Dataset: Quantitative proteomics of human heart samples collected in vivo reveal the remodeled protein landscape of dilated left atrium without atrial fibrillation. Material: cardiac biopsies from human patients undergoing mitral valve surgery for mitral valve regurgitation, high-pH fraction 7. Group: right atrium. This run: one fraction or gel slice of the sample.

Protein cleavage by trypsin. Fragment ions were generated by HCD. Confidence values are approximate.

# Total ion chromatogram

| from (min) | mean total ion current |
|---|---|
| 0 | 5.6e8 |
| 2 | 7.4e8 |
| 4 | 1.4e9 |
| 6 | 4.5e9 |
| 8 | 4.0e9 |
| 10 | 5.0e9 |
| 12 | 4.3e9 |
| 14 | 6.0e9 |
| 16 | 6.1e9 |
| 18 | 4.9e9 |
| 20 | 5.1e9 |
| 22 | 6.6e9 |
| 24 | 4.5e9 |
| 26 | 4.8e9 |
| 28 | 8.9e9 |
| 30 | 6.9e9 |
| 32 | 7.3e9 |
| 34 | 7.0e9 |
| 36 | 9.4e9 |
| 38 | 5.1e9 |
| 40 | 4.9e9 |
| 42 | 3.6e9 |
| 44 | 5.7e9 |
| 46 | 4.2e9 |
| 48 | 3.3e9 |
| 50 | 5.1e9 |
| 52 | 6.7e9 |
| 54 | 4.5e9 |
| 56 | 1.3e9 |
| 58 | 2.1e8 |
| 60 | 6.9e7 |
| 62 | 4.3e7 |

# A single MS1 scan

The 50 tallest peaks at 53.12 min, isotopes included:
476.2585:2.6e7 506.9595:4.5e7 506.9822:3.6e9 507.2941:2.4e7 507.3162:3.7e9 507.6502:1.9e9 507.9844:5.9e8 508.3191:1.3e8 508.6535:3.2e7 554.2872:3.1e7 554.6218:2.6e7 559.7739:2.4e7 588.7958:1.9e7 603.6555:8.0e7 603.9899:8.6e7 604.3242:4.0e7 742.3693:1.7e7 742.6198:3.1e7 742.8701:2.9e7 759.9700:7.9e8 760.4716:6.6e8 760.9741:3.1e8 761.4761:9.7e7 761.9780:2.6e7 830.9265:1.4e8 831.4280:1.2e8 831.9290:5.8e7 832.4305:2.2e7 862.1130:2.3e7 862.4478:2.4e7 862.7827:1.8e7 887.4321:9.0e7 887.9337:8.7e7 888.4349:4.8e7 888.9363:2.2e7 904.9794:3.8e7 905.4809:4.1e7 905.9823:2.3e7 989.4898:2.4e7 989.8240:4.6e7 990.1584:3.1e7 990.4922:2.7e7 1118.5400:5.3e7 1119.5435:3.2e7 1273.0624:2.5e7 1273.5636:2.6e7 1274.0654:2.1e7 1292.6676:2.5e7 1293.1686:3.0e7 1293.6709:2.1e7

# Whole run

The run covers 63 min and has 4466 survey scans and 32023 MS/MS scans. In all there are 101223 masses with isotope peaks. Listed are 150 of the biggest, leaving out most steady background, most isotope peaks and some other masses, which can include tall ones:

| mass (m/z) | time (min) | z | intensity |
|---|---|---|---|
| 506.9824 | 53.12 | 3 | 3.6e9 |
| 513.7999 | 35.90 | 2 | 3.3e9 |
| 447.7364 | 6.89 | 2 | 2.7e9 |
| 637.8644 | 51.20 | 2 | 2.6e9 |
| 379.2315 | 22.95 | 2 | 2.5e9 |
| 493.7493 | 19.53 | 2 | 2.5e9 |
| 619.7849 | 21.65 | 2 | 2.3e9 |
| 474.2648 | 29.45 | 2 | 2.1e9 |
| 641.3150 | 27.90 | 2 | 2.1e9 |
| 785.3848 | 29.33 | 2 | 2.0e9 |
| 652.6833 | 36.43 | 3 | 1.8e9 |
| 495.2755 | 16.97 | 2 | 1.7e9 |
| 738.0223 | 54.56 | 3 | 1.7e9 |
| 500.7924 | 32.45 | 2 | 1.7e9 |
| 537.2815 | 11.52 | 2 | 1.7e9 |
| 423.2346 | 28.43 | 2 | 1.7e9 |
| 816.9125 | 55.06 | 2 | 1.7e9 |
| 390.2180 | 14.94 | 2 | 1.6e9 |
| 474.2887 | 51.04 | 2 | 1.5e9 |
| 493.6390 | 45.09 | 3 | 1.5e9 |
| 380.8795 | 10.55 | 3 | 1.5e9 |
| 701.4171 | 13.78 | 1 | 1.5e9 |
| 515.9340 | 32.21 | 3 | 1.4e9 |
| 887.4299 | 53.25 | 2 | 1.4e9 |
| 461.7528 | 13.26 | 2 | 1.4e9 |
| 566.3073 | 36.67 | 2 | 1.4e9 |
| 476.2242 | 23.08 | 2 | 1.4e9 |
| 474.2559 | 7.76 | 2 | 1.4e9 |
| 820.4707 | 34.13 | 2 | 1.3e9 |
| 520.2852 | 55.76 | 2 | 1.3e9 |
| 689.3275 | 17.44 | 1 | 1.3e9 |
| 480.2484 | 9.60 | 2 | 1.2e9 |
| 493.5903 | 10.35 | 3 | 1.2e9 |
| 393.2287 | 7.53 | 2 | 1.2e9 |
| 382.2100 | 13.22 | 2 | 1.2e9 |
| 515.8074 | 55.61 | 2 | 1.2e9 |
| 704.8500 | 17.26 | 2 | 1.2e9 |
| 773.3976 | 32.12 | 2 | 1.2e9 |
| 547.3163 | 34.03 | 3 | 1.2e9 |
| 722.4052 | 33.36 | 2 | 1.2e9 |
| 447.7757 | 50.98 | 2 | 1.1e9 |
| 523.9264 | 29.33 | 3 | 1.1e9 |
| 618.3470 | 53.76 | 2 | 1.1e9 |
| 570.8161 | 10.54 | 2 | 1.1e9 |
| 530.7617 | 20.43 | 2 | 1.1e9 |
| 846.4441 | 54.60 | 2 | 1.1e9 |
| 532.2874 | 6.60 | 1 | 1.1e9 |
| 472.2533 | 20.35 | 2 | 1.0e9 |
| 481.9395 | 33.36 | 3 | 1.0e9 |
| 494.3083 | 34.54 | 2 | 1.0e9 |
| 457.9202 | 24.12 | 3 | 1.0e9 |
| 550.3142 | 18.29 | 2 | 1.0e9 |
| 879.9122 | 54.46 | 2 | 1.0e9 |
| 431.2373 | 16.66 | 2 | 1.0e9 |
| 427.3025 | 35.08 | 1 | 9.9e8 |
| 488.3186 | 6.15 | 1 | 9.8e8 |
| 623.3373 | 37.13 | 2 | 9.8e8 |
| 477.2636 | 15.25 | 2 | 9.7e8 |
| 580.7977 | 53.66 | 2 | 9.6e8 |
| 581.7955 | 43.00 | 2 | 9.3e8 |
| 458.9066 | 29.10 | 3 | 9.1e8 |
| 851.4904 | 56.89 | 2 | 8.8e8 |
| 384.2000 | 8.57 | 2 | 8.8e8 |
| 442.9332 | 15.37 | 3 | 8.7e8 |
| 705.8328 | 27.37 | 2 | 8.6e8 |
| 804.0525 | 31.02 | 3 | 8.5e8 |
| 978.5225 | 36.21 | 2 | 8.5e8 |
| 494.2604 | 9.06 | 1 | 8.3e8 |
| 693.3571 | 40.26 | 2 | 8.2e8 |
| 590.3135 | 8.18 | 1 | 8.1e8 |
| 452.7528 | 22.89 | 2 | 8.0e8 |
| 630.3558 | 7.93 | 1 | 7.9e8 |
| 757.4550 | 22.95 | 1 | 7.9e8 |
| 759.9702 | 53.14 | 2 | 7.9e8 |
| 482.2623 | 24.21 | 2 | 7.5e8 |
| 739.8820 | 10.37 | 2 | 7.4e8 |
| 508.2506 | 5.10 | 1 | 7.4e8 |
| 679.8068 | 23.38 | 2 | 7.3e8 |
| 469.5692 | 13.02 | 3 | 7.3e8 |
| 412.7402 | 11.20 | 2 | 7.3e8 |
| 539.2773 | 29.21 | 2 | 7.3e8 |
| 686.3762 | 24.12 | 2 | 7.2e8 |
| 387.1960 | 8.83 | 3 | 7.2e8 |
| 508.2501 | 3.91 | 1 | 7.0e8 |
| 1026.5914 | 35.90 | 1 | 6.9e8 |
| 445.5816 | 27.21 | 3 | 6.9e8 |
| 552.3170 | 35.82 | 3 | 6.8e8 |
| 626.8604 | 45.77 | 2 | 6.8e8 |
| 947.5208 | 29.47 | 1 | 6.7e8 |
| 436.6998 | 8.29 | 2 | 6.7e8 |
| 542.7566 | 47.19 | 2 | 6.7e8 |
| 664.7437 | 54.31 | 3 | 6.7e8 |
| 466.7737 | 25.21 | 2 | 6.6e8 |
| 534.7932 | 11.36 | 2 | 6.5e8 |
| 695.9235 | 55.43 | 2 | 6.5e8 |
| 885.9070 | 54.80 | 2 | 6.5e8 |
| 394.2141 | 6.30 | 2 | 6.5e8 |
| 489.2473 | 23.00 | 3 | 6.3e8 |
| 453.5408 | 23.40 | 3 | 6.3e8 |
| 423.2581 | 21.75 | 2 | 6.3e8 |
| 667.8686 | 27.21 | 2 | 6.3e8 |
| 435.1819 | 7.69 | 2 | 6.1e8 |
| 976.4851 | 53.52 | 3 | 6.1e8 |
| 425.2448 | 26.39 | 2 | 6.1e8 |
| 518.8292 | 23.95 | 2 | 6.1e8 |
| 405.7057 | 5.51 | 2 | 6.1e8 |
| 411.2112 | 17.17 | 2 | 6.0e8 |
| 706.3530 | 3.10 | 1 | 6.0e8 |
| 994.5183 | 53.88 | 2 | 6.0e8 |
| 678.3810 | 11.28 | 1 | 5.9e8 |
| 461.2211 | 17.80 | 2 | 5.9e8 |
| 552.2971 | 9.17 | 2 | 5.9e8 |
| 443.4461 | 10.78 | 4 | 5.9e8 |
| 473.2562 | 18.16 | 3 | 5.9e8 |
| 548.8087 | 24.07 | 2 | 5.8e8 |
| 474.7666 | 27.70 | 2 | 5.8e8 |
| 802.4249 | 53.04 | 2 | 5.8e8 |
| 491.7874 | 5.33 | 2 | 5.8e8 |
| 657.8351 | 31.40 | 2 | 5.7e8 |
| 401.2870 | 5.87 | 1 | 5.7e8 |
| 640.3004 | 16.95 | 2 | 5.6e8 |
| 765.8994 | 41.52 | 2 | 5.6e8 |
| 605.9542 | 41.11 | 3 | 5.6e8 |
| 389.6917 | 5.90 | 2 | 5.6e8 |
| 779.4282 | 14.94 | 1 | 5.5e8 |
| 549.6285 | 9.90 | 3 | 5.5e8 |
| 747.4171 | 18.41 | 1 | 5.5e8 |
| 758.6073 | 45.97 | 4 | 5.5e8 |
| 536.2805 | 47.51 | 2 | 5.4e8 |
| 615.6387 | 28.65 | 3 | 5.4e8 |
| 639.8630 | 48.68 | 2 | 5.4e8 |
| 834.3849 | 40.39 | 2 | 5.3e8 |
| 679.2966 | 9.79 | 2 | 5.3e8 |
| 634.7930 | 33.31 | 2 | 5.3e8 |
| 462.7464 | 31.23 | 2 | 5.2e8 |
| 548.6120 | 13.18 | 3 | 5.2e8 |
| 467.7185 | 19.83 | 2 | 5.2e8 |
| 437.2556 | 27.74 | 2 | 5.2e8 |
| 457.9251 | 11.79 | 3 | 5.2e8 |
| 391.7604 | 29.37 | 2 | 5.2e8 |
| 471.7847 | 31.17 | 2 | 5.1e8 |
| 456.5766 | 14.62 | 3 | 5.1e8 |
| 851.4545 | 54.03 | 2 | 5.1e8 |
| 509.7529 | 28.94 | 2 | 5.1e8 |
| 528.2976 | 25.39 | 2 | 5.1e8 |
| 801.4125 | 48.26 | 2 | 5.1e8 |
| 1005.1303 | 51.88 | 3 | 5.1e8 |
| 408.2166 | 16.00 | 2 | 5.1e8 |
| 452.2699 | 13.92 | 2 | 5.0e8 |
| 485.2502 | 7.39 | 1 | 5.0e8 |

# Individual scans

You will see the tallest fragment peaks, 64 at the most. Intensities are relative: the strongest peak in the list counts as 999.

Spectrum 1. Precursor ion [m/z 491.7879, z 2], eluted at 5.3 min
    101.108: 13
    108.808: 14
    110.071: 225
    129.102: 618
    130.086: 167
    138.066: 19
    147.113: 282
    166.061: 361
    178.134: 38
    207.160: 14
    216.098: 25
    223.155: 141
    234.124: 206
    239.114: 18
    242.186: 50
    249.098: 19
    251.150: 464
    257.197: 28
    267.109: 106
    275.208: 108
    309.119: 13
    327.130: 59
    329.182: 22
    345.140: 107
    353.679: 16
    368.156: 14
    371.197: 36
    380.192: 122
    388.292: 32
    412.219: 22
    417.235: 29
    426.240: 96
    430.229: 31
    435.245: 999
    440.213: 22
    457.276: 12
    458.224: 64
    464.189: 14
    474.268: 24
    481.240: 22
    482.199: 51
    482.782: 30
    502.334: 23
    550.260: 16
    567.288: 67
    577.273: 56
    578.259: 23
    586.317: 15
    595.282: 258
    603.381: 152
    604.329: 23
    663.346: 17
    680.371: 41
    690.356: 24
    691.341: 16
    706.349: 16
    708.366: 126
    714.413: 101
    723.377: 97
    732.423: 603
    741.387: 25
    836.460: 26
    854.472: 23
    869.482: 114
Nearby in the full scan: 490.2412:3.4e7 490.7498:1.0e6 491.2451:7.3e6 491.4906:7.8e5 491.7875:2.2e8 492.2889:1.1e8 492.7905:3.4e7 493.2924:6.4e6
Proposed sequence: IHETNLKK (almost certain, 99%)
Ion assignments: [(435.245, "y7^2"), (129.102, "y1-H2O"), (732.423, "y6"), (251.150, "b2"), (147.113, "y1"), (595.282, "b5"), (110.071, "imm H"), (130.086, "y1-NH3"), (603.381, "y5"), (223.155, "a2"), (708.366, "b6"), (380.192, "b3"), (869.482, "y7"), (275.208, "y2"), (345.140, "int ETN"), (267.109, "int HE"), (714.413, "y6-H2O"), (426.240, "y7-H2O^2"), (567.288, "a5"), (458.224, "int ETNL"), (327.130, "int ETN-H2O"), (577.273, "b5-H2O"), (482.199, "int HETN"), (242.186, "int LK"), (680.371, "a6"), (388.292, "y3"), (482.782, "parent-H2O^2"), (257.197, "y2-H2O"), (836.460, "b7"), (216.098, "int TN"), (690.356, "b6-H2O"), (578.259, "b5-NH3"), (502.334, "y4"), (329.182, "int TNL"), (481.240, "b4"), (249.098, "int HE-H2O"), (239.114, "int HE-CO"), (691.341, "b6-NH3"), (368.156, "int HET"), (101.108, "imm K"), (457.276, "int TNLK")]

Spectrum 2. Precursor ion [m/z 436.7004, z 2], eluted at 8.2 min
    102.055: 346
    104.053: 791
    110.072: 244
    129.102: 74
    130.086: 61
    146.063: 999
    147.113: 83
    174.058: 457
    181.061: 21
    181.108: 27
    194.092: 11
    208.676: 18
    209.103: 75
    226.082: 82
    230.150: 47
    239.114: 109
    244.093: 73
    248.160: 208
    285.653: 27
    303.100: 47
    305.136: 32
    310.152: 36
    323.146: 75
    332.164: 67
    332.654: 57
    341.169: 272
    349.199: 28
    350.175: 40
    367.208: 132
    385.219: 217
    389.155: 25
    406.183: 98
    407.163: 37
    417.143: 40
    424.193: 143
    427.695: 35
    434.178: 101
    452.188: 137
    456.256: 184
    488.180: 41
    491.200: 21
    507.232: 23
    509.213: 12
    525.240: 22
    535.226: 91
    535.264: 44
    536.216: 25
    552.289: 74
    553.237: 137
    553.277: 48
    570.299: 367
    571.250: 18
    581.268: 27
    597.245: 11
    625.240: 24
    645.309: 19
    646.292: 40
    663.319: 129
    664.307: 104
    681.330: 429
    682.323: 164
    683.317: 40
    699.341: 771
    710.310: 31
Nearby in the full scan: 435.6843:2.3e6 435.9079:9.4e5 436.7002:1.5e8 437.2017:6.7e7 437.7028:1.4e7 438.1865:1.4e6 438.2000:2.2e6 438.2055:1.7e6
Proposed sequence: [Acetyl]-MENAHTK (almost certain, 99%)
Ion assignments: [(146.063, "a1"), (104.053, "imm M"), (699.341, "y6"), (174.058, "b1"), (681.330, "y6-H2O"), (570.299, "y5"), (102.055, "imm E"), (341.169, "y6-H2O^2"), (110.072, "imm H"), (385.219, "y3"), (248.160, "y2"), (456.256, "y4"), (424.193, "int NAHT"), (452.188, "int ENAH"), (367.208, "y3-H2O"), (239.114, "int HT"), (147.113, "y1"), (226.082, "int EN-H2O"), (323.146, "int NAH"), (209.103, "int AH"), (129.102, "y1-H2O"), (552.289, "y5-H2O"), (244.093, "int EN"), (130.086, "y1-NH3"), (553.277, "y5-NH3"), (230.150, "y2-H2O"), (303.100, "b2"), (488.180, "b4"), (417.143, "b3"), (350.175, "y6^2"), (310.152, "int AHT"), (427.695, "parent-H2O^2"), (181.108, "int AH-CO"), (285.653, "y5^2"), (625.240, "b5"), (597.245, "a5")]

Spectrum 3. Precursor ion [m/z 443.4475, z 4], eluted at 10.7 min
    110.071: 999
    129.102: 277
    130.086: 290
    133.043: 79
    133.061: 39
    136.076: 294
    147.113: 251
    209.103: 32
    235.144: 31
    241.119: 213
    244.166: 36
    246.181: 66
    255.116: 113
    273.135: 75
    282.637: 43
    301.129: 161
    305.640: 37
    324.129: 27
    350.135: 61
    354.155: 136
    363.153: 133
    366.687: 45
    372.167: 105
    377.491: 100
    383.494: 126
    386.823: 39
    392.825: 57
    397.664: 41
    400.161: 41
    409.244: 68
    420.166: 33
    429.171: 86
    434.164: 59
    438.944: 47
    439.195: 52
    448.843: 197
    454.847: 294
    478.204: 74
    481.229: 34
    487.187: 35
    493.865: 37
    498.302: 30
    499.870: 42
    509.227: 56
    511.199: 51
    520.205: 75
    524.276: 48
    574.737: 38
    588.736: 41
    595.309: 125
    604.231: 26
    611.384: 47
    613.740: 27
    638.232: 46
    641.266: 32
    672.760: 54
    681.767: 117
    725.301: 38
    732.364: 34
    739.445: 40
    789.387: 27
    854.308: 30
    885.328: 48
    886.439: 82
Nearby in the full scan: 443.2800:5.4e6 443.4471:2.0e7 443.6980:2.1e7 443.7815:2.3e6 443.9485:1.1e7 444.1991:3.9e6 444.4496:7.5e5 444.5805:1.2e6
Proposed sequence: HYAHTDC[Carbamidomethyl]PGHADYVK (almost certain, 99%)
Ion assignments: [(110.071, "imm H"), (454.847, "b12^3"), (136.076, "imm Y"), (130.086, "y1-NH3"), (129.102, "y1-H2O"), (147.113, "y1"), (301.129, "b2"), (354.155, "b3-H2O"), (363.153, "b6^2"), (595.309, "y5"), (681.767, "b12^2"), (255.116, "b4^2"), (372.167, "b3"), (886.439, "y8"), (133.043, "imm C(cam)"), (273.135, "a2"), (520.205, "b9^2"), (478.204, "int PGHAD"), (409.244, "y3"), (246.181, "y2"), (350.135, "int ADY"), (434.164, "b7-H2O^2"), (392.825, "b10^3"), (509.227, "b4"), (672.760, "b12-H2O^2"), (439.195, "parent-H2O^4+i"), (511.199, "b9-H2O^2"), (885.328, "b7"), (524.276, "y4"), (438.944, "parent-H2O^4"), (366.687, "y6^2"), (588.736, "b10^2"), (725.301, "b6"), (305.640, "b5^2"), (481.229, "a4"), (732.364, "y6"), (641.266, "int PGHADY"), (209.103, "int AH"), (324.129, "int HAD"), (789.387, "y7")]

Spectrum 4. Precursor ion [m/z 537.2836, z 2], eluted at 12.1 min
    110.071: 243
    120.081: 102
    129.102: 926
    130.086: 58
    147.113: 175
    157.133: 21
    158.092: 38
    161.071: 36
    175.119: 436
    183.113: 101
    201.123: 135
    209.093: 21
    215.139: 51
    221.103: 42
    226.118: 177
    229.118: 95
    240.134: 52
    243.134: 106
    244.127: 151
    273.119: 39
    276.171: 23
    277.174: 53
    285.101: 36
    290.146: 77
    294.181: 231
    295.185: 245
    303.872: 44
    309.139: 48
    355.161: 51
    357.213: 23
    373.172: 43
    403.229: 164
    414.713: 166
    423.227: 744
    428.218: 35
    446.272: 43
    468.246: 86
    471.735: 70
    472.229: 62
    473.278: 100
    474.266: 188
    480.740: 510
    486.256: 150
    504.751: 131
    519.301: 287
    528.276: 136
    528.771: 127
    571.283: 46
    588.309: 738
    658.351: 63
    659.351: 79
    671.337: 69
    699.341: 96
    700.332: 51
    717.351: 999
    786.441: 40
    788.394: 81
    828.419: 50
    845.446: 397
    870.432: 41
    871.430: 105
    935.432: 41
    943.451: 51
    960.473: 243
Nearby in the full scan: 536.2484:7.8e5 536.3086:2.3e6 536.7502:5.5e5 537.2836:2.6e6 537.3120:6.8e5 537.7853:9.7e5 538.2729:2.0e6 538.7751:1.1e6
Proposed sequence: LDKENAIDR (about even, 50%); else LDKENALDR (about even, 50%)
Ion assignments, assuming the first: [(717.351, "y6"), (423.227, "y7^2"), (588.309, "y5"), (480.740, "y8^2"), (175.119, "y1"), (845.446, "y7"), (960.473, "y8"), (474.266, "y4"), (414.713, "y7-NH3^2"), (403.229, "y3"), (244.127, "int DK"), (486.256, "b4"), (528.276, "parent-H2O^2"), (201.123, "a2"), (528.771, "parent-NH3^2"), (699.341, "y6-H2O"), (229.118, "b2"), (468.246, "b4-H2O"), (290.146, "y2"), (471.735, "y8-H2O^2"), (671.337, "b6"), (472.229, "y8-NH3^2"), (700.332, "y6-NH3"), (355.161, "int DKE-H2O"), (943.451, "y8-NH3"), (828.419, "y7-NH3"), (571.283, "y5-NH3"), (373.172, "int DKE"), (273.119, "y2-NH3"), (158.092, "y1-NH3"), (357.213, "b3")]

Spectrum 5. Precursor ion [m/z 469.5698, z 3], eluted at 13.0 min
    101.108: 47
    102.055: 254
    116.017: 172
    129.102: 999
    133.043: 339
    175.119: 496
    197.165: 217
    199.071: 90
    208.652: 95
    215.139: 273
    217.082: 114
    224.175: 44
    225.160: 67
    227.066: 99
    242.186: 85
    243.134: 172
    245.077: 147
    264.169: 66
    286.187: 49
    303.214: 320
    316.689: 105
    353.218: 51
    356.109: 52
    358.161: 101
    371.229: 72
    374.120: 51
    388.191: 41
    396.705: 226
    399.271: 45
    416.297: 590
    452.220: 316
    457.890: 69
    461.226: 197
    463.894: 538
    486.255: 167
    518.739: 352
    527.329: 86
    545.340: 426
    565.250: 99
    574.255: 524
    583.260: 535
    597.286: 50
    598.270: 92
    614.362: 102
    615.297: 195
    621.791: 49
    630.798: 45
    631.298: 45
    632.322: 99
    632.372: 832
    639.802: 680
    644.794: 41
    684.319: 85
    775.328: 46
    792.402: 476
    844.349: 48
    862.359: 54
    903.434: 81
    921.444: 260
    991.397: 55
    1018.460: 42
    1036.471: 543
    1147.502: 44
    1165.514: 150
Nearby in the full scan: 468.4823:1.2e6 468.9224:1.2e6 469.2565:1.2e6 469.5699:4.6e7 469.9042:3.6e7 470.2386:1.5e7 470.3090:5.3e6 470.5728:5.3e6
Proposed sequence: KLEDEC[Carbamidomethyl]SELKR (almost certain, 99%)
Ion assignments: [(632.372, "y5"), (639.802, "y10^2"), (416.297, "y3"), (1036.471, "y8"), (463.894, "parent-NH3^3"), (583.260, "y9^2"), (574.255, "y9-H2O^2"), (175.119, "y1"), (792.402, "y6"), (545.340, "y4"), (518.739, "y8^2"), (133.043, "imm C(cam)"), (303.214, "y2"), (452.220, "y7-H2O^2"), (215.139, "int LE-CO"), (921.444, "y7"), (102.055, "imm E"), (396.705, "y6^2"), (461.226, "y7^2"), (615.297, "b5"), (243.134, "int LE"), (486.255, "b4"), (1165.514, "y9"), (245.077, "int ED"), (217.082, "int SE"), (316.689, "y5^2"), (614.362, "y5-H2O"), (358.161, "int LED"), (227.066, "int ED-H2O"), (208.652, "y3^2"), (598.270, "b5-NH3"), (199.071, "int SE-H2O"), (527.329, "y4-H2O"), (242.186, "b2"), (903.434, "y7-H2O"), (371.229, "b3"), (225.160, "b2-NH3"), (264.169, "y4-H2O^2"), (991.397, "b8"), (862.359, "b7"), (356.109, "int EDE-H2O"), (353.218, "b3-H2O"), (374.120, "int EDE"), (597.286, "b5-H2O"), (286.187, "y2-NH3"), (844.349, "b7-H2O"), (101.108, "a1"), (775.328, "b6"), (399.271, "y3-NH3"), (631.298, "y10-H2O^2+i"), (630.798, "y10-H2O^2"), (224.175, "b2-H2O"), (1147.502, "y9-H2O"), (1018.460, "y8-H2O"), (388.191, "y6-NH3^2")]

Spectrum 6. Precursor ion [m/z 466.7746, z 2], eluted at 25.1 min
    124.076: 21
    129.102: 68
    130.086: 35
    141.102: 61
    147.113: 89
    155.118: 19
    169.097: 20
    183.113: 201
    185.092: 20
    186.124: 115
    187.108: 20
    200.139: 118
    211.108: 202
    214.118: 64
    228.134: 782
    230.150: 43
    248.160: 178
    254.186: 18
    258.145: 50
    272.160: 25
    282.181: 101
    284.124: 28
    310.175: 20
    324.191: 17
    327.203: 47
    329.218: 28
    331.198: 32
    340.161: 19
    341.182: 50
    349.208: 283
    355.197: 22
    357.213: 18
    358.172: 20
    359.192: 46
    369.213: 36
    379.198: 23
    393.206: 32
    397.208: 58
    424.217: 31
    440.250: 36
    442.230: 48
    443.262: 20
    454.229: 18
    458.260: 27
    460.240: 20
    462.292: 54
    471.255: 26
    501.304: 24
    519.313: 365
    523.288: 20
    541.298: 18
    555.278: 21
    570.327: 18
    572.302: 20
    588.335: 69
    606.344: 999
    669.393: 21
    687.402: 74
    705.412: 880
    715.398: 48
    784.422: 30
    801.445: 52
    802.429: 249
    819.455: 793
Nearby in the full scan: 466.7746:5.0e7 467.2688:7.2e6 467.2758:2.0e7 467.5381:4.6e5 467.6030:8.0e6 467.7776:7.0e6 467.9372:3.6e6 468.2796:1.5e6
Proposed sequence: INVSGLTTK (almost certain, 99%)
Ion assignments: [(606.344, "y6"), (705.412, "y7"), (819.455, "y8"), (228.134, "b2"), (519.313, "y5"), (349.208, "y3"), (802.429, "y8-NH3"), (211.108, "b2-NH3"), (248.160, "y2"), (200.139, "a2"), (186.124, "int NV-CO"), (147.113, "y1"), (687.402, "y7-H2O"), (588.335, "y6-H2O"), (129.102, "y1-H2O"), (214.118, "int NV"), (397.208, "b4-NH3"), (462.292, "y4"), (801.445, "y8-H2O"), (258.145, "int SGL"), (327.203, "b3"), (359.192, "int SGLT"), (230.150, "y2-H2O"), (130.086, "y1-NH3"), (331.198, "y3-H2O"), (458.260, "parent-NH3^2"), (471.255, "b5"), (272.160, "int GLT"), (501.304, "y5-H2O"), (358.172, "int NVSG"), (443.262, "a5"), (187.108, "int VS"), (310.175, "b3-NH3"), (169.097, "int VS-H2O"), (454.229, "b5-NH3"), (357.213, "int VSGL")]

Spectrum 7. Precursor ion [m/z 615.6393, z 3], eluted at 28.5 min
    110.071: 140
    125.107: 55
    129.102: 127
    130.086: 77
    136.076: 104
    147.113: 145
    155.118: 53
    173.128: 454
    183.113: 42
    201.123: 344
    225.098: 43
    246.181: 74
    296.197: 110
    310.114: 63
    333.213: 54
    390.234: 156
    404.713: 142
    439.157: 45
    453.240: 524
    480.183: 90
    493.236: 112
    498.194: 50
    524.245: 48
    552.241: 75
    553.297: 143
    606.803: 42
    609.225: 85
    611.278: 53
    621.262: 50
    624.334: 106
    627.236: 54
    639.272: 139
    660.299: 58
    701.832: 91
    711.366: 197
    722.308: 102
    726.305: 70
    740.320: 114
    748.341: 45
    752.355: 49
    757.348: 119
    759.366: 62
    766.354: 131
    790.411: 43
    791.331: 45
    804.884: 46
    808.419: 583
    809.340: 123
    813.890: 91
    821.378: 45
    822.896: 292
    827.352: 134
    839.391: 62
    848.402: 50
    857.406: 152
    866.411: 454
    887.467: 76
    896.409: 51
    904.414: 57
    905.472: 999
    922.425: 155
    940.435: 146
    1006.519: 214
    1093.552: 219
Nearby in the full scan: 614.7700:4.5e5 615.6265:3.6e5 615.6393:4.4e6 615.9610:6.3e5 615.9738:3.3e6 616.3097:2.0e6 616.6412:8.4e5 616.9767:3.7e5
Proposed sequence: LSLEGDHSTPPSAYGSVK (almost certain, 99%)
Ion assignments: [(905.472, "y9"), (808.419, "y8"), (453.240, "y9^2"), (866.411, "y17^2"), (173.128, "a2"), (201.123, "b2"), (822.896, "y16^2"), (1093.552, "y11"), (1006.519, "y10"), (711.366, "y7"), (390.234, "y4"), (922.425, "b9-H2O"), (857.406, "y17-H2O^2"), (940.435, "b9"), (147.113, "y1"), (553.297, "y5"), (404.713, "y8^2"), (110.071, "imm H"), (766.354, "y15^2"), (129.102, "y1-H2O"), (757.348, "y15-H2O^2"), (296.197, "b3-H2O"), (624.334, "y6"), (136.076, "imm Y"), (701.832, "y14^2"), (813.890, "y16-H2O^2"), (130.086, "y1-NH3"), (887.467, "y9-H2O"), (246.181, "y2"), (310.114, "int GDH"), (839.391, "b8"), (333.213, "y3"), (752.355, "b7"), (439.157, "int EGDH"), (821.378, "b8-H2O"), (790.411, "y8-H2O"), (225.098, "int HS"), (183.113, "b2-H2O"), (606.803, "y12-H2O^2")]

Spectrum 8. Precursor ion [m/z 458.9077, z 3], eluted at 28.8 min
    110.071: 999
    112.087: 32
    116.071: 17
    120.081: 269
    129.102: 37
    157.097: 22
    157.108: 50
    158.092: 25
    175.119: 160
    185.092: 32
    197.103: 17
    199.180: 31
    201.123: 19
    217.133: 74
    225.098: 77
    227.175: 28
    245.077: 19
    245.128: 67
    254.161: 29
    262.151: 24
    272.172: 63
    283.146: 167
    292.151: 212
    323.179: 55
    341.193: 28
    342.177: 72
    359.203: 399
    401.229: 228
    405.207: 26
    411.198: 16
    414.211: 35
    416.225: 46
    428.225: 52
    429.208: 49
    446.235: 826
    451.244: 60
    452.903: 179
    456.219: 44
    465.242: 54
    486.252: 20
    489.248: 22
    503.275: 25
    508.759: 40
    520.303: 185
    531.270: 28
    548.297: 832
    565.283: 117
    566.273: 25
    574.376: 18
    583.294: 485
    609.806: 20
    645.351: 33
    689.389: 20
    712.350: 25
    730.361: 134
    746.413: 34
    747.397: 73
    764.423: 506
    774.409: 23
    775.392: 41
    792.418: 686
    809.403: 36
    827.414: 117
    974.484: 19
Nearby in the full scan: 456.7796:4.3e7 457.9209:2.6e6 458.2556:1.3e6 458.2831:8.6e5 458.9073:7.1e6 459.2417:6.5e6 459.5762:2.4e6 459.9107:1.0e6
Proposed sequence: RPFFPFHSPSR (almost certain, 99%)
Ion assignments: [(110.071, "imm H"), (548.297, "b4"), (446.235, "y4"), (792.418, "b6"), (764.423, "a6"), (583.294, "y5"), (359.203, "y3"), (120.081, "imm F"), (401.229, "b3"), (292.151, "y5^2"), (520.303, "a4"), (452.903, "parent-H2O^3"), (283.146, "y5-H2O^2"), (175.119, "y1"), (730.361, "y6"), (827.414, "y7"), (565.283, "y5-H2O"), (225.098, "int HS"), (342.177, "y3-NH3"), (245.128, "y2-NH3"), (323.179, "b5^2"), (465.242, "b7^2"), (428.225, "y4-H2O"), (157.108, "y1-H2O"), (429.208, "y4-NH3"), (775.392, "b6-NH3"), (508.759, "b8^2"), (809.403, "y7-H2O"), (414.211, "y7^2"), (645.351, "b5"), (112.087, "imm R-NH3"), (185.092, "int SP"), (254.161, "b2"), (531.270, "b4-NH3"), (341.193, "y3-H2O"), (405.207, "y7-H2O^2"), (566.273, "y5-NH3"), (712.350, "y6-H2O"), (158.092, "y1-NH3"), (262.151, "y2"), (774.409, "b6-H2O"), (157.097, "int SP-CO"), (489.248, "int PFFP"), (609.806, "y10^2"), (974.484, "y8"), (197.103, "int HS-CO")]

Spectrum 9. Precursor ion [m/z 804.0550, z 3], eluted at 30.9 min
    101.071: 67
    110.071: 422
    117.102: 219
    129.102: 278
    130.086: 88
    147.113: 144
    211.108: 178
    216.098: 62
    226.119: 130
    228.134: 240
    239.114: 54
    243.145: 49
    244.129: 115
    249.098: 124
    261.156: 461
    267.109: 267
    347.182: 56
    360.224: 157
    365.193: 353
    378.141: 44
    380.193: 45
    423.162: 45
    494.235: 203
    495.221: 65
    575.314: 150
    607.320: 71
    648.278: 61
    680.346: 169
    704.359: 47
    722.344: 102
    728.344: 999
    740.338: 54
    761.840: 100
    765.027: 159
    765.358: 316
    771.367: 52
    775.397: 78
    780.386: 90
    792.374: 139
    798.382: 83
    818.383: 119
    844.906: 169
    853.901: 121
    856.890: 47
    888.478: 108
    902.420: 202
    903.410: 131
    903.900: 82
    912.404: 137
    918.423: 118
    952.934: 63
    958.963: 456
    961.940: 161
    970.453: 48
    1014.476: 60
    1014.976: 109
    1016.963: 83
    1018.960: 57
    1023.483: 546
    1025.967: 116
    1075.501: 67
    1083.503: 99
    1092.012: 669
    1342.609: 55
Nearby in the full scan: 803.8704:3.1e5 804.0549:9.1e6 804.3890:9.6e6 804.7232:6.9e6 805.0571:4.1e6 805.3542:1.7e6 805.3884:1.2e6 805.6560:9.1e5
Proposed sequence: VQHELDEAEERADIAESQVNK (almost certain, 99%)
Ion assignments: [(728.344, "y19^3"), (1092.012, "y19^2"), (1023.483, "y18^2"), (261.156, "y2"), (958.963, "y17^2"), (110.071, "imm H"), (365.193, "b3"), (129.102, "y1-H2O"), (267.109, "int HE"), (228.134, "b2"), (494.235, "b4"), (902.420, "y16^2"), (211.108, "b2-NH3"), (680.346, "y12^2"), (844.906, "y15^2"), (961.940, "b17^2"), (360.224, "y3"), (575.314, "y5"), (147.113, "y1"), (249.098, "int HE-H2O"), (853.901, "b15^2"), (818.383, "b14^2"), (918.423, "b16^2"), (1025.967, "b18^2"), (244.129, "y2-NH3"), (1014.976, "y18-NH3^2"), (888.478, "y8"), (722.344, "b6"), (761.840, "b13^2"), (1083.503, "y19-NH3^2"), (780.386, "y14^2"), (130.086, "y1-NH3"), (798.382, "parent-NH3^3"), (1016.963, "b18-H2O^2"), (775.397, "y7"), (607.320, "b5"), (101.071, "imm Q"), (1075.501, "b19^2"), (495.221, "int HELD"), (952.934, "b17-H2O^2"), (216.098, "int SQ"), (1014.476, "y18-H2O^2"), (347.182, "b3-H2O"), (239.114, "int HE-CO"), (243.145, "y2-H2O"), (704.359, "y6"), (380.193, "int HEL")]

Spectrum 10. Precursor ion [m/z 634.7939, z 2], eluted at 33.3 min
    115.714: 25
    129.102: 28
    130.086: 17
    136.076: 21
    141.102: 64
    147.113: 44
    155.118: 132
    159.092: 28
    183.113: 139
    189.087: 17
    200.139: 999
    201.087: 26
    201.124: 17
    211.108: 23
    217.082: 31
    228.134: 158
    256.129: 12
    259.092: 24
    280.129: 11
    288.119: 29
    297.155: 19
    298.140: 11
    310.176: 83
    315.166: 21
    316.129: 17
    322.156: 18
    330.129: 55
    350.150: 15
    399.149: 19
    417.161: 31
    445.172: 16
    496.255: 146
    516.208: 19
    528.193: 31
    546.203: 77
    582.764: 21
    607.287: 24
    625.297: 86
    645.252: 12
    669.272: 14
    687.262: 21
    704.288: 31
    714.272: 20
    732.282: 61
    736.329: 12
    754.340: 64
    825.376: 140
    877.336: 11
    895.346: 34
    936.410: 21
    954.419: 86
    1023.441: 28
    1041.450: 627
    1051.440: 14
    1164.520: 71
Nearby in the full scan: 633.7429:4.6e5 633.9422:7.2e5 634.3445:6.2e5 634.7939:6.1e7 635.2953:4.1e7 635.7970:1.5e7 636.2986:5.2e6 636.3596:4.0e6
Proposed sequence: NISEAEEWYK (almost certain, 99%)
Ion assignments: [(200.139, "a2"), (1041.450, "y8"), (228.134, "b2"), (496.255, "y3"), (825.376, "y6"), (183.113, "int IS-H2O"), (625.297, "y4"), (954.419, "y7"), (310.176, "y2"), (754.340, "y5"), (330.129, "int EAE"), (147.113, "y1"), (417.161, "int SEAE"), (217.082, "int SE"), (288.119, "int SEA"), (159.092, "imm W"), (129.102, "y1-H2O"), (1023.441, "y8-H2O"), (201.087, "int EA"), (607.287, "y4-H2O"), (259.092, "int EE"), (211.108, "b2-NH3"), (315.166, "b3"), (136.076, "imm Y"), (936.410, "y7-H2O"), (297.155, "b3-H2O"), (516.208, "int AEEW"), (322.156, "int WY-CO"), (130.086, "y1-NH3"), (201.124, "int IS"), (316.129, "int EW"), (189.087, "int SE-CO"), (445.172, "int EEW"), (350.150, "int WY"), (736.329, "y5-H2O"), (298.140, "b3-NH3")]

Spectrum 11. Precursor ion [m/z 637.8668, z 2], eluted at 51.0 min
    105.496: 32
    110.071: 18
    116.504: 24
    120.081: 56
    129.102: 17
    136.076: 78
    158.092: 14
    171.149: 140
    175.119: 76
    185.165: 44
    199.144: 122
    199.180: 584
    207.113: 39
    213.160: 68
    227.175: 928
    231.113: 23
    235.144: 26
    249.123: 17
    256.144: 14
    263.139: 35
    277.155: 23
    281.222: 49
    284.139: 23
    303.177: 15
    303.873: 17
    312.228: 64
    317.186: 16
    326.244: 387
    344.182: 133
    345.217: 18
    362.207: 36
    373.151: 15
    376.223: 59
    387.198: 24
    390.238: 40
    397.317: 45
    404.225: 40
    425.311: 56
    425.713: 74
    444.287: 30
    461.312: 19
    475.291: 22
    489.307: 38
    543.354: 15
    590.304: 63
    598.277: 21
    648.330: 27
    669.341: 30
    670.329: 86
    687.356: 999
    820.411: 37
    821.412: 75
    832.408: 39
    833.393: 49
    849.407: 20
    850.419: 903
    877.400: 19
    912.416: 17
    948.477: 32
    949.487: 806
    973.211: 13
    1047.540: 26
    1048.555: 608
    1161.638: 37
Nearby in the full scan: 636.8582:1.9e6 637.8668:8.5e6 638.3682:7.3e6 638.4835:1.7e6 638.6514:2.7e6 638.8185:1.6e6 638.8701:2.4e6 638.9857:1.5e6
Proposed sequence: LLVVYPWTQR (almost certain, 99%)
Ion assignments: [(687.356, "y5"), (227.175, "b2"), (850.419, "y6"), (949.487, "y7"), (1048.555, "y8"), (199.180, "a2"), (326.244, "b3"), (171.149, "int VV-CO"), (344.182, "y5^2"), (199.144, "int VV"), (670.329, "y5-NH3"), (136.076, "imm Y"), (175.119, "y1"), (425.713, "y6^2"), (213.160, "int LV"), (312.228, "int LVV"), (590.304, "y4"), (425.311, "b4"), (833.393, "y6-NH3"), (397.317, "a4"), (185.165, "int LV-CO"), (404.225, "y3"), (832.408, "y6-H2O"), (1161.638, "y9"), (362.207, "int VVY"), (263.139, "int VY"), (669.341, "y5-H2O"), (235.144, "int VY-CO"), (387.198, "y3-NH3"), (284.139, "int PW"), (475.291, "int LVVY"), (303.177, "y2"), (256.144, "int PW-CO"), (158.092, "y1-NH3")]

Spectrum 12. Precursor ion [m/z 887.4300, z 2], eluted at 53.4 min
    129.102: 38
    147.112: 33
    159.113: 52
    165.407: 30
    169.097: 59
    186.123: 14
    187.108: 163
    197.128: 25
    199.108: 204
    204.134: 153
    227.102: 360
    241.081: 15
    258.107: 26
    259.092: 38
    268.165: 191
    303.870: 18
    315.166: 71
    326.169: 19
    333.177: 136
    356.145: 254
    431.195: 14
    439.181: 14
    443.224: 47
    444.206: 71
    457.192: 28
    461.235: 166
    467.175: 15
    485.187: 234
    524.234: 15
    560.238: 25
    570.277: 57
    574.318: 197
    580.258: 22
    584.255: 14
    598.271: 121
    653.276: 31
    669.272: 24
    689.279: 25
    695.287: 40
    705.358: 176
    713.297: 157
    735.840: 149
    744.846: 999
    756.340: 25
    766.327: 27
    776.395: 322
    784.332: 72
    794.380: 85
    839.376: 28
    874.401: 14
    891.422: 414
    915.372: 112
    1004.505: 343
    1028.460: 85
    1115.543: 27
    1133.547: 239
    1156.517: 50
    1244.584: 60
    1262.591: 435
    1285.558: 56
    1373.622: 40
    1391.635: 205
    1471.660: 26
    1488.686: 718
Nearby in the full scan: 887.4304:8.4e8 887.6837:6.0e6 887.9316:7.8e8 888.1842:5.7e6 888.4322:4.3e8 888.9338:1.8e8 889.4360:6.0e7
Proposed sequence: VSVPEEELDAMLQEGK (almost certain, 99%)
Ion assignments: [(744.846, "y13^2"), (1488.686, "y13"), (1262.591, "y11"), (891.422, "y8"), (227.102, "int PE"), (1004.505, "y9"), (776.395, "y7"), (356.145, "int PEE"), (1133.547, "y10"), (485.187, "int PEEE"), (1391.635, "y12"), (199.108, "int PE-CO"), (574.318, "y5"), (268.165, "b3-H2O"), (705.358, "y6"), (461.235, "y4"), (187.108, "b2"), (713.297, "int PEEELD"), (204.134, "y2"), (735.840, "y13-H2O^2"), (333.177, "y3"), (598.271, "int PEEEL"), (794.380, "y14^2"), (315.166, "y3-H2O"), (444.206, "y4-NH3"), (1244.584, "y11-H2O"), (169.097, "b2-H2O"), (159.113, "a2"), (443.224, "y4-H2O"), (1373.622, "y12-H2O"), (259.092, "int EE"), (129.102, "y1-H2O"), (147.112, "y1"), (1115.543, "y10-H2O"), (1471.660, "y13-NH3"), (258.107, "int QE"), (197.128, "int VP"), (326.169, "int VPE"), (241.081, "int EE-H2O"), (431.195, "int LDAM"), (186.123, "y2-H2O"), (874.401, "y8-NH3")]

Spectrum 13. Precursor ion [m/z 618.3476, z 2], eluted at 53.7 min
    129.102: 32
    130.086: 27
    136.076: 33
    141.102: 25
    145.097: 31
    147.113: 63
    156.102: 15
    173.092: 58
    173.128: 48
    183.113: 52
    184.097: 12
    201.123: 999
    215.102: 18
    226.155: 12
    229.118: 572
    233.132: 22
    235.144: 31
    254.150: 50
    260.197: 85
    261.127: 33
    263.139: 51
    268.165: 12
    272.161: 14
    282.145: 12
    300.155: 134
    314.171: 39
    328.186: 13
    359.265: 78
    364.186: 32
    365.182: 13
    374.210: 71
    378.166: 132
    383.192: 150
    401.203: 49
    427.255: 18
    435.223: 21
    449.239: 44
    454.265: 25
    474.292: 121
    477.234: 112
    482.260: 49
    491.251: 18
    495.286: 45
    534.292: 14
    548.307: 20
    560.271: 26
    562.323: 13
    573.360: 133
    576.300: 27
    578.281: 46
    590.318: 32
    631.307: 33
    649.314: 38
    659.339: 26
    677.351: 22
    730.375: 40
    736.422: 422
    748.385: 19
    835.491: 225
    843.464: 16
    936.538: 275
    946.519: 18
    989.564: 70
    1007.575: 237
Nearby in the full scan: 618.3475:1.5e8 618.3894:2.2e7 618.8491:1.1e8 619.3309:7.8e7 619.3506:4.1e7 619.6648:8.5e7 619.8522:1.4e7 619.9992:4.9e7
Proposed sequence: DLATVYVDVLK (almost certain, 99%)
Ion assignments: [(201.123, "a2"), (229.118, "b2"), (736.422, "y6"), (936.538, "y8"), (1007.575, "y9"), (835.491, "y7"), (383.192, "b4-H2O"), (300.155, "b3"), (573.360, "y5"), (378.166, "int YVD"), (474.292, "y4"), (477.234, "int VYVD"), (260.197, "y2"), (359.265, "y3"), (989.564, "y9-H2O"), (147.113, "y1"), (173.092, "int AT"), (263.139, "int VY"), (482.260, "b5-H2O"), (401.203, "b4"), (495.286, "y9-H2O^2"), (314.171, "int VDV"), (136.076, "imm Y"), (129.102, "y1-H2O"), (364.186, "int TVY"), (145.097, "int AT-CO"), (235.144, "int VY-CO"), (130.086, "y1-NH3"), (435.223, "int ATVY"), (215.102, "int VD"), (427.255, "int VDVL"), (272.161, "a3"), (328.186, "int DVL"), (282.145, "b3-H2O")]

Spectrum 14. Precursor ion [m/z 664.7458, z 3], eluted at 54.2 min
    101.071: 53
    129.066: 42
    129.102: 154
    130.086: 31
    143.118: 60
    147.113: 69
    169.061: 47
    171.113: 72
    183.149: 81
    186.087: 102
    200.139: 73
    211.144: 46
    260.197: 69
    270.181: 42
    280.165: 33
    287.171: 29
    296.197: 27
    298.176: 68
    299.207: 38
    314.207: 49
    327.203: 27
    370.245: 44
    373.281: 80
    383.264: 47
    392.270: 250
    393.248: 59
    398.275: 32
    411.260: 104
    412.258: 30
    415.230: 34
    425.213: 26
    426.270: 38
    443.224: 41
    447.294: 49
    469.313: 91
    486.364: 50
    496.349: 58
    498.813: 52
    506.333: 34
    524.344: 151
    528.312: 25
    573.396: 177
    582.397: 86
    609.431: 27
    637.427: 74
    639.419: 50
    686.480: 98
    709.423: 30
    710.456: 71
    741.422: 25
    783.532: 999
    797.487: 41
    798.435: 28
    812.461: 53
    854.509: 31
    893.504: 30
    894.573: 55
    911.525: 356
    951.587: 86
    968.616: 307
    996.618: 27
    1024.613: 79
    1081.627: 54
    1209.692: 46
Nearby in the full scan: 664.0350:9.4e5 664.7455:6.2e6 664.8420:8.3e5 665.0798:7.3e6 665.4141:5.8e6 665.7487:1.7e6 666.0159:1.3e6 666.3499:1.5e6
Proposed sequence: AKVAVLGASGGIGQPLSLLLK (almost certain, 99%)
Ion assignments: [(783.532, "y7"), (911.525, "b11"), (968.616, "y9"), (392.270, "y7^2"), (573.396, "y5"), (129.102, "y1-H2O"), (524.344, "int PLSLL"), (411.260, "int PLSL"), (186.087, "int GQ"), (686.480, "y6"), (469.313, "b5"), (951.587, "y9-NH3"), (582.397, "b6"), (183.149, "int PL-CO"), (373.281, "y3"), (1024.613, "b12"), (637.427, "int PLSLLL"), (200.139, "b2"), (171.113, "int VA"), (710.456, "b8"), (260.197, "y2"), (147.113, "y1"), (298.176, "int PLS"), (143.118, "int VA-CO"), (894.573, "y8-NH3"), (1081.627, "b13"), (101.071, "imm Q"), (639.419, "b7"), (486.364, "y4"), (314.207, "int LSL"), (447.294, "y8-H2O^2"), (383.264, "y7-H2O^2"), (1209.692, "b14"), (211.144, "int PL"), (370.245, "b4"), (129.066, "int GA"), (270.181, "int VAV"), (797.487, "b9"), (299.207, "b3"), (280.165, "int PLS-H2O"), (398.275, "int KVAV"), (130.086, "y1-NH3"), (854.509, "b10"), (996.618, "parent^2"), (296.197, "int LSL-H2O")]

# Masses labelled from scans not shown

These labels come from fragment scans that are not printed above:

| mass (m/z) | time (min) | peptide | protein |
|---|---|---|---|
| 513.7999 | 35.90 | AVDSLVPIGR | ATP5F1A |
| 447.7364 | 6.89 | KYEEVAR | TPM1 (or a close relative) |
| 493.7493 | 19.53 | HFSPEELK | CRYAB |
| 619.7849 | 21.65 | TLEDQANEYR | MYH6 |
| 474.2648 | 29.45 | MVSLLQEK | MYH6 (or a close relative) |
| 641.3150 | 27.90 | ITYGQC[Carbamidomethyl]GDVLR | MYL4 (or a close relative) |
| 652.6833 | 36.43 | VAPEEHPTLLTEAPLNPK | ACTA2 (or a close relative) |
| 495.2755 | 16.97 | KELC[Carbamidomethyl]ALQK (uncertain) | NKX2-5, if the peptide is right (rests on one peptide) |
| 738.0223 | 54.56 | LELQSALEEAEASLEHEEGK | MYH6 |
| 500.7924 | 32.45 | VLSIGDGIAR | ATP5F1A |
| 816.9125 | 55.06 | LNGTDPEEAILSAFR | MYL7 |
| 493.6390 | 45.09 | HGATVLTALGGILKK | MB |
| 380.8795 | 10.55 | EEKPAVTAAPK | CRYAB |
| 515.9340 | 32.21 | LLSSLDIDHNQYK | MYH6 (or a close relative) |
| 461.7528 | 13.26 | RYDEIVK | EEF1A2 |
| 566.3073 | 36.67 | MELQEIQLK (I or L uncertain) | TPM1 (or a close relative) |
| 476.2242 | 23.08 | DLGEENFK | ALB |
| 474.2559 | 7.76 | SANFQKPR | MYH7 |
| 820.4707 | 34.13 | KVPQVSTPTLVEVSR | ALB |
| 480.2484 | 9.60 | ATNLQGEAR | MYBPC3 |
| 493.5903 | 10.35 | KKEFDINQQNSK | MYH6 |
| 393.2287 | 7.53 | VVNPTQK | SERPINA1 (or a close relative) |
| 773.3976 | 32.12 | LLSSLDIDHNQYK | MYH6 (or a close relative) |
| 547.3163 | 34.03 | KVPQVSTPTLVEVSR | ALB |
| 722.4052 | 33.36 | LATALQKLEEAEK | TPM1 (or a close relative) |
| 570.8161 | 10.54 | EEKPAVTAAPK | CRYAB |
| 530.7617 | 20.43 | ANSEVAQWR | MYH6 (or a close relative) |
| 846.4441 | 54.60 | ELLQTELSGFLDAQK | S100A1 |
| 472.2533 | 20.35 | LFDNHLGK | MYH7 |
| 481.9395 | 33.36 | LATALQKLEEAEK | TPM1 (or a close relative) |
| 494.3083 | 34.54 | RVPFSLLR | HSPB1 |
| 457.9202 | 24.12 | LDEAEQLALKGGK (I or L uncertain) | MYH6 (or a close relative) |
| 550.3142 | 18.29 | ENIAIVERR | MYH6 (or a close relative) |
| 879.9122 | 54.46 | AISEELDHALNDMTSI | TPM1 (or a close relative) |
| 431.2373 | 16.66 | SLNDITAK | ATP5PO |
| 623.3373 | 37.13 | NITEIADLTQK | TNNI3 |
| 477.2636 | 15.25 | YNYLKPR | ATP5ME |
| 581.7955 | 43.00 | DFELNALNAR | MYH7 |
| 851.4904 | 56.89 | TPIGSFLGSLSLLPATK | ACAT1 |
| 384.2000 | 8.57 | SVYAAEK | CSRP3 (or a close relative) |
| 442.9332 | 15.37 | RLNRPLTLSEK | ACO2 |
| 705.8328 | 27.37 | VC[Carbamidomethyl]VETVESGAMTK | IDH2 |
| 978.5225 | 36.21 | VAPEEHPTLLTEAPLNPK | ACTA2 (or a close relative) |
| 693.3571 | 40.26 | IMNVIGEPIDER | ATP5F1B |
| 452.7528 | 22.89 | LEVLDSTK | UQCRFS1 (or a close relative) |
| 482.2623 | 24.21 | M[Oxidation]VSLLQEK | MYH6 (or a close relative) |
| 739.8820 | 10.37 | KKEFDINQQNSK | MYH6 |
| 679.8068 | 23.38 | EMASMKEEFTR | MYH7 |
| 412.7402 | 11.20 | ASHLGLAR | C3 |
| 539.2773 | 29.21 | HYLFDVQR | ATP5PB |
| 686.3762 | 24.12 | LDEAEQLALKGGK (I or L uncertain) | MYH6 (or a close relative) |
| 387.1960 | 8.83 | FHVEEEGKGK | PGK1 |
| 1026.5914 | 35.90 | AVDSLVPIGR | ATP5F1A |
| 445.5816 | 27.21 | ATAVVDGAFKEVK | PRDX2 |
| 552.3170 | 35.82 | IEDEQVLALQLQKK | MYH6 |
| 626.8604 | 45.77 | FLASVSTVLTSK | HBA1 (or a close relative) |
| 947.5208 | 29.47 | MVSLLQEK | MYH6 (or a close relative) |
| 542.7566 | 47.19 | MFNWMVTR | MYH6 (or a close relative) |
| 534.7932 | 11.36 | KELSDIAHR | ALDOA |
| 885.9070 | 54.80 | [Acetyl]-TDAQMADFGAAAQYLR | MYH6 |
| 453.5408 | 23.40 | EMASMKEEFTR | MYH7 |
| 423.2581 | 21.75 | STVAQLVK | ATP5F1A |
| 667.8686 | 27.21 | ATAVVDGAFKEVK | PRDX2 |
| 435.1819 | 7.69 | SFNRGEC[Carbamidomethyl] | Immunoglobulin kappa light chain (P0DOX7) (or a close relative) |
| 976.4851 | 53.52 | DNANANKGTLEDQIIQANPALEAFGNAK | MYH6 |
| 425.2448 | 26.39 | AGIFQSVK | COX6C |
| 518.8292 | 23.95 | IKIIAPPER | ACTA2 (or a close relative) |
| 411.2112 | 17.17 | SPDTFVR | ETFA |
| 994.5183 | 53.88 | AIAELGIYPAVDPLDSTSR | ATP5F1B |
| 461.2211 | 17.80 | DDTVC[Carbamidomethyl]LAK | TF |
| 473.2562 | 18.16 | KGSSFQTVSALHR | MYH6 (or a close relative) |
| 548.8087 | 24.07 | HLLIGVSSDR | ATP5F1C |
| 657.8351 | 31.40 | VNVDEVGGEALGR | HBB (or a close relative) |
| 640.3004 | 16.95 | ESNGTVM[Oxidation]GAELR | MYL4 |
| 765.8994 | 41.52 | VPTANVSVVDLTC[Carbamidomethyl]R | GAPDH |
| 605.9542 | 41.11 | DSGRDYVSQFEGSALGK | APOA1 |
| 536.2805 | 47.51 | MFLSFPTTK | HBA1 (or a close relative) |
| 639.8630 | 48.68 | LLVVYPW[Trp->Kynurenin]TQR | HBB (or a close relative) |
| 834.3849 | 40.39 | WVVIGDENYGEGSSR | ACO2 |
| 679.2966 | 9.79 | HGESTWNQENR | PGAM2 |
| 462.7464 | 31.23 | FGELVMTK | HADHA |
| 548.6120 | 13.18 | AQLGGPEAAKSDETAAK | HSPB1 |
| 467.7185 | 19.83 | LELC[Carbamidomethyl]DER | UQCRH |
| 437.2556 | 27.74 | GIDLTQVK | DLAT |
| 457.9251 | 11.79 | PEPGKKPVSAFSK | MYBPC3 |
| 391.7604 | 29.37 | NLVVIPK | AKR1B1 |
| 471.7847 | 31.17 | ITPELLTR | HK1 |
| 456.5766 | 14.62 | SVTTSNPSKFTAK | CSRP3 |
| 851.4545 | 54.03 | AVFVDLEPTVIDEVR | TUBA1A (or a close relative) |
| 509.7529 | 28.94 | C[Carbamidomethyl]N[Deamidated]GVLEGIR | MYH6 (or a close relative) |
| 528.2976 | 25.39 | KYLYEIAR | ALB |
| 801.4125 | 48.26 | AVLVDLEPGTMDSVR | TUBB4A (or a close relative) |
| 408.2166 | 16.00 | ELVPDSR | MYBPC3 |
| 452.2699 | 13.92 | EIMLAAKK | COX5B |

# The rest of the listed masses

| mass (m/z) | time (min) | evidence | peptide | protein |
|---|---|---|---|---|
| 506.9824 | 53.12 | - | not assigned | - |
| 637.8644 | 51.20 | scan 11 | LLVVYPWTQR | HBB (or a close relative) |
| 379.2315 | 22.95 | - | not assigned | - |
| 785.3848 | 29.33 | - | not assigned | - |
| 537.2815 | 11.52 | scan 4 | LDKENAIDR (I or L uncertain) | TPM1 (or a close relative) |
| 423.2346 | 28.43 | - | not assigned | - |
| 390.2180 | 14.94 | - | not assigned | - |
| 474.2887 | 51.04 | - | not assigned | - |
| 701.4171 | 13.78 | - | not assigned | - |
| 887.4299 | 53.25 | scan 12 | VSVPEEELDAMLQEGK | MYL7 |
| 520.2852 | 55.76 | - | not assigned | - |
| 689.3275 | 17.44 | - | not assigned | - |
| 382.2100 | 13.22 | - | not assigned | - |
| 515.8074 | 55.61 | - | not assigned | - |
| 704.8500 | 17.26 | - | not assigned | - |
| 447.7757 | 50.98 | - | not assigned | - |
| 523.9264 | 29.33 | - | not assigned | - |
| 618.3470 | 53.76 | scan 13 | DLATVYVDVLK | APOA1 |
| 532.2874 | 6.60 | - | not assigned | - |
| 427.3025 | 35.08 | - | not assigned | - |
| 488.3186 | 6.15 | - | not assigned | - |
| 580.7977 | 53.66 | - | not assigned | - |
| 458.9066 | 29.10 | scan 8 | RPFFPFHSPSR | CRYAB |
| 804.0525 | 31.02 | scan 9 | VQHELDEAEERADIAESQVNK | MYH6 (or a close relative) |
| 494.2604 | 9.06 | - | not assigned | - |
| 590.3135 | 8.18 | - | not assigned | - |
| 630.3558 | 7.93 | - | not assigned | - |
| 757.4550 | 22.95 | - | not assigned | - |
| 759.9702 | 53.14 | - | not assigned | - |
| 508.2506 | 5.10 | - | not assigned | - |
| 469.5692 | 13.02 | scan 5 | KLEDEC[Carbamidomethyl]SELKR | MYH7 |
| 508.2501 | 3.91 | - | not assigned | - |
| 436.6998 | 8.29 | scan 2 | [Acetyl]-MENAHTK | ATP2A2 |
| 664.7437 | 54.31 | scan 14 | AKVAVLGASGGIGQPLSLLLK | MDH2 |
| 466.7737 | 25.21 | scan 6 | INVSGLTTK | GOT1 |
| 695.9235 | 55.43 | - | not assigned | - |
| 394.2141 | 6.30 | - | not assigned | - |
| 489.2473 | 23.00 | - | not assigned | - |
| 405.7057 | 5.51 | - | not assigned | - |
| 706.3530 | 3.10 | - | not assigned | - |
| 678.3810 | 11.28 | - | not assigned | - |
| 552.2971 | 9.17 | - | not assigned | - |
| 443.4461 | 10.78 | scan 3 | HYAHTDC[Carbamidomethyl]PGHADYVK | TUFM |
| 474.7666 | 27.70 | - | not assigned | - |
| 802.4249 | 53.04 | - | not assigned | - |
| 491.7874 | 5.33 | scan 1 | IHETNLKK | ACO2 |
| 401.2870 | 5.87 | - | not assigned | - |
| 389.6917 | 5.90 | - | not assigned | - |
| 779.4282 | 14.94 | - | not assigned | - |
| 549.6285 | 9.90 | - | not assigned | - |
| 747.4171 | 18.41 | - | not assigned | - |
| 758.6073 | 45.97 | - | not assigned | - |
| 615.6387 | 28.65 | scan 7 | LSLEGDHSTPPSAYGSVK | ANXA2 (or a close relative) |
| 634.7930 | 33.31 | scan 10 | NISEAEEWYK | DES |
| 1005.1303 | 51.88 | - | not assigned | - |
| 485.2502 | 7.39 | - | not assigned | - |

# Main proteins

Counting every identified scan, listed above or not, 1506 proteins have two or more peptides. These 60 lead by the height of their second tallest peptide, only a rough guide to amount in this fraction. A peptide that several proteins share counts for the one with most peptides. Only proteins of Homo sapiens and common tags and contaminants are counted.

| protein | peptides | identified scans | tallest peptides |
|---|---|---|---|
| Myosin-6 (MYH6, P13533) | 206 | 637 | 2.3e9 2.1e9 1.7e9 |
| Actin, aortic smooth muscle (ACTA2, P62736) | 37 | 147 | 3.8e9 1.9e9 1.8e9 |
| Tropomyosin alpha-1 chain (TPM1, P09493) | 35 | 91 | 2.7e9 1.8e9 1.7e9 |
| ATP synthase F(1) complex subunit alpha, mitochondrial (ATP5F1A, P25705) | 25 | 45 | 3.3e9 1.7e9 6.3e8 |
| Alpha-crystallin B chain (CRYAB, P02511) | 14 | 33 | 2.5e9 1.5e9 9.1e8 |
| Myosin-7 (MYH7, P12883) | 63 | 183 | 1.9e9 1.4e9 1.0e9 |
| Myosin regulatory light chain 2, atrial isoform (MYL7, Q01449) | 12 | 36 | 1.7e9 1.4e9 3.1e8 |
| Albumin (ALB, P02768) | 78 | 191 | 1.4e9 1.3e9 7.0e8 |
| Aconitate hydratase, mitochondrial (ACO2, Q99798) | 20 | 48 | 8.7e8 6.2e8 5.8e8 |
| ATP synthase F(1) complex subunit beta, mitochondrial (ATP5F1B, P06576) | 17 | 63 | 8.2e8 6.0e8 3.9e8 |
| Aspartate aminotransferase, cytoplasmic (GOT1, P17174) | 8 | 17 | 6.6e8 6.0e8 3.7e8 |
| Elongation factor Tu, mitochondrial (TUFM, P49411) | 8 | 20 | 9.3e8 5.9e8 6.0e7 |
| Hemoglobin subunit beta (HBB, P68871) | 15 | 59 | 2.6e9 5.7e8 8.3e7 |
| Myosin light chain 4 (MYL4, P12829) | 14 | 40 | 2.1e9 5.6e8 2.7e8 |
| Glyceraldehyde-3-phosphate dehydrogenase (GAPDH, P04406) | 18 | 38 | 1.3e9 5.6e8 2.8e8 |
| Apolipoprotein A-I (APOA1, P02647) | 19 | 27 | 1.1e9 5.6e8 2.2e8 |
| Electron transfer flavoprotein subunit alpha, mitochondrial (ETFA, P13804) | 5 | 8 | 6.0e8 5.6e8 7.1e6 |
| Hemoglobin subunit alpha (HBA1, P69905) | 15 | 45 | 6.8e8 5.4e8 2.5e8 |
| Myosin-binding protein C, cardiac-type (MYBPC3, Q14896) | 32 | 76 | 1.2e9 5.2e8 5.1e8 |
| Heat shock protein beta-1 (HSPB1, P04792) | 11 | 23 | 1.0e9 5.2e8 3.5e8 |
| Tubulin beta-4A chain (TUBB4A, P04350) | 13 | 38 | 9.5e8 5.1e8 2.1e8 |
| Cysteine and glycine-rich protein 3 (CSRP3, P50461) | 8 | 15 | 8.8e8 5.1e8 4.8e7 |
| Troponin I, cardiac muscle (TNNI3, P19429) | 18 | 40 | 9.8e8 4.9e8 9.6e7 |
| Cytochrome c oxidase subunit 6C (COX6C, P09669) | 6 | 8 | 6.1e8 4.8e8 4.7e7 |
| Serotransferrin (TF, P02787) | 26 | 51 | 5.9e8 4.6e8 3.1e8 |
| Alpha-1-antitrypsin (SERPINA1, P01009) | 18 | 68 | 1.2e9 4.5e8 2.4e8 |
| Cytochrome c (CYCS, P99999) | 11 | 21 | 8.2e8 4.5e8 7.3e7 |
| Peroxiredoxin-2 (PRDX2, P32119) | 4 | 13 | 6.9e8 4.4e8 1.1e8 |
| Aspartate aminotransferase, mitochondrial (GOT2, P00505) | 12 | 29 | 4.6e8 4.2e8 7.4e7 |
| Isocitrate dehydrogenase [NADP], mitochondrial (IDH2, P48735) | 16 | 65 | 8.6e8 4.0e8 2.9e8 |
| Hexokinase-1 (HK1, P19367) | 18 | 23 | 5.1e8 4.0e8 1.3e8 |
| Glycogen phosphorylase, brain form (PYGB, P11216) | 13 | 19 | 4.1e8 4.0e8 3.9e8 |
| Myoglobin (MB, P02144) | 27 | 90 | 1.5e9 3.8e8 3.6e8 |
| Fructose-bisphosphate aldolase A (ALDOA, P04075) | 24 | 53 | 6.5e8 3.6e8 3.2e8 |
| Pyruvate kinase PKM (PKM, P14618) | 17 | 34 | 4.0e8 3.5e8 2.7e8 |
| Pyruvate dehydrogenase E1 component subunit alpha, somatic form, mitochondrial (PDHA1, P08559) | 13 | 23 | 4.2e8 3.5e8 2.6e8 |
| Acetyl-CoA acetyltransferase, mitochondrial (ACAT1, P24752) | 9 | 19 | 8.8e8 3.5e8 7.5e7 |
| Creatine kinase M-type (CKM, P06732) | 30 | 80 | 4.7e8 3.4e8 2.9e8 |
| Troponin T, cardiac muscle (TNNT2, P45379) | 18 | 38 | 4.3e8 3.4e8 1.0e8 |
| ATP synthase F(1) complex subunit gamma, mitochondrial (ATP5F1C, P36542) | 7 | 14 | 5.8e8 3.4e8 1.4e8 |
| Hydroxyacyl-coenzyme A dehydrogenase, mitochondrial (HADH, Q16836) | 7 | 14 | 1.1e9 3.2e8 7.5e7 |
| Complement C3 (C3, P01024) | 29 | 54 | 7.3e8 3.1e8 2.8e8 |
| Pyruvate dehydrogenase E1 component subunit beta, mitochondrial (PDHB, P11177) | 3 | 7 | 4.7e8 3.0e8 1.5e7 |
| Vimentin (VIM, P08670) | 24 | 44 | 3.5e8 2.9e8 1.9e8 |
| Desmin (DES, P17661) | 21 | 41 | 5.3e8 2.9e8 1.7e8 |
| Fatty acid-binding protein, heart (FABP3, P05413) | 10 | 46 | 4.5e8 2.8e8 2.1e7 |
| Electron transfer flavoprotein subunit beta (ETFB, P38117) | 10 | 31 | 4.3e8 2.7e8 1.3e8 |
| ATP synthase peripheral stalk subunit OSCP, mitochondrial (ATP5PO, P48047) | 7 | 15 | 1.0e9 2.7e8 4.8e7 |
| Very long-chain specific acyl-CoA dehydrogenase, mitochondrial (ACADVL, P49748) | 15 | 25 | 3.2e8 2.6e8 3.1e7 |
| Antithrombin-III (SERPINC1, P01008) | 8 | 15 | 3.7e8 2.6e8 2.0e8 |
| Heat shock 70 kDa protein 1A (HSPA1A, P0DMV8) | 11 | 21 | 3.2e8 2.4e8 1.5e8 |
| NADH dehydrogenase [ubiquinone] flavoprotein 1, mitochondrial (NDUFV1, P49821) | 9 | 16 | 3.3e8 2.4e8 1.5e8 |
| Myomesin-2 (MYOM2, P54296) | 21 | 30 | 2.4e8 2.3e8 1.7e8 |
| Annexin A2 (ANXA2, P07355) | 9 | 15 | 5.4e8 2.3e8 8.2e7 |
| Cytochrome b-c1 complex subunit 2, mitochondrial (UQCRC2, P22695) | 7 | 15 | 3.4e8 2.3e8 5.9e7 |
| Trifunctional enzyme subunit alpha, mitochondrial (HADHA, P40939) | 13 | 30 | 5.2e8 2.2e8 1.6e8 |
| ATP-dependent 6-phosphofructokinase, muscle type (PFKM, P08237) | 12 | 16 | 3.1e8 2.2e8 4.4e7 |
| Cytochrome c oxidase subunit 5B, mitochondrial (COX5B, P10606) | 6 | 12 | 5.0e8 2.2e8 8.7e6 |
| Hemoglobin subunit delta (HBD, P02042) | 4 | 9 | 2.3e8 2.2e8 5.6e7 |
| Phosphoglycerate mutase 2 (PGAM2, P15259) | 17 | 57 | 5.3e8 2.1e8 1.8e8 |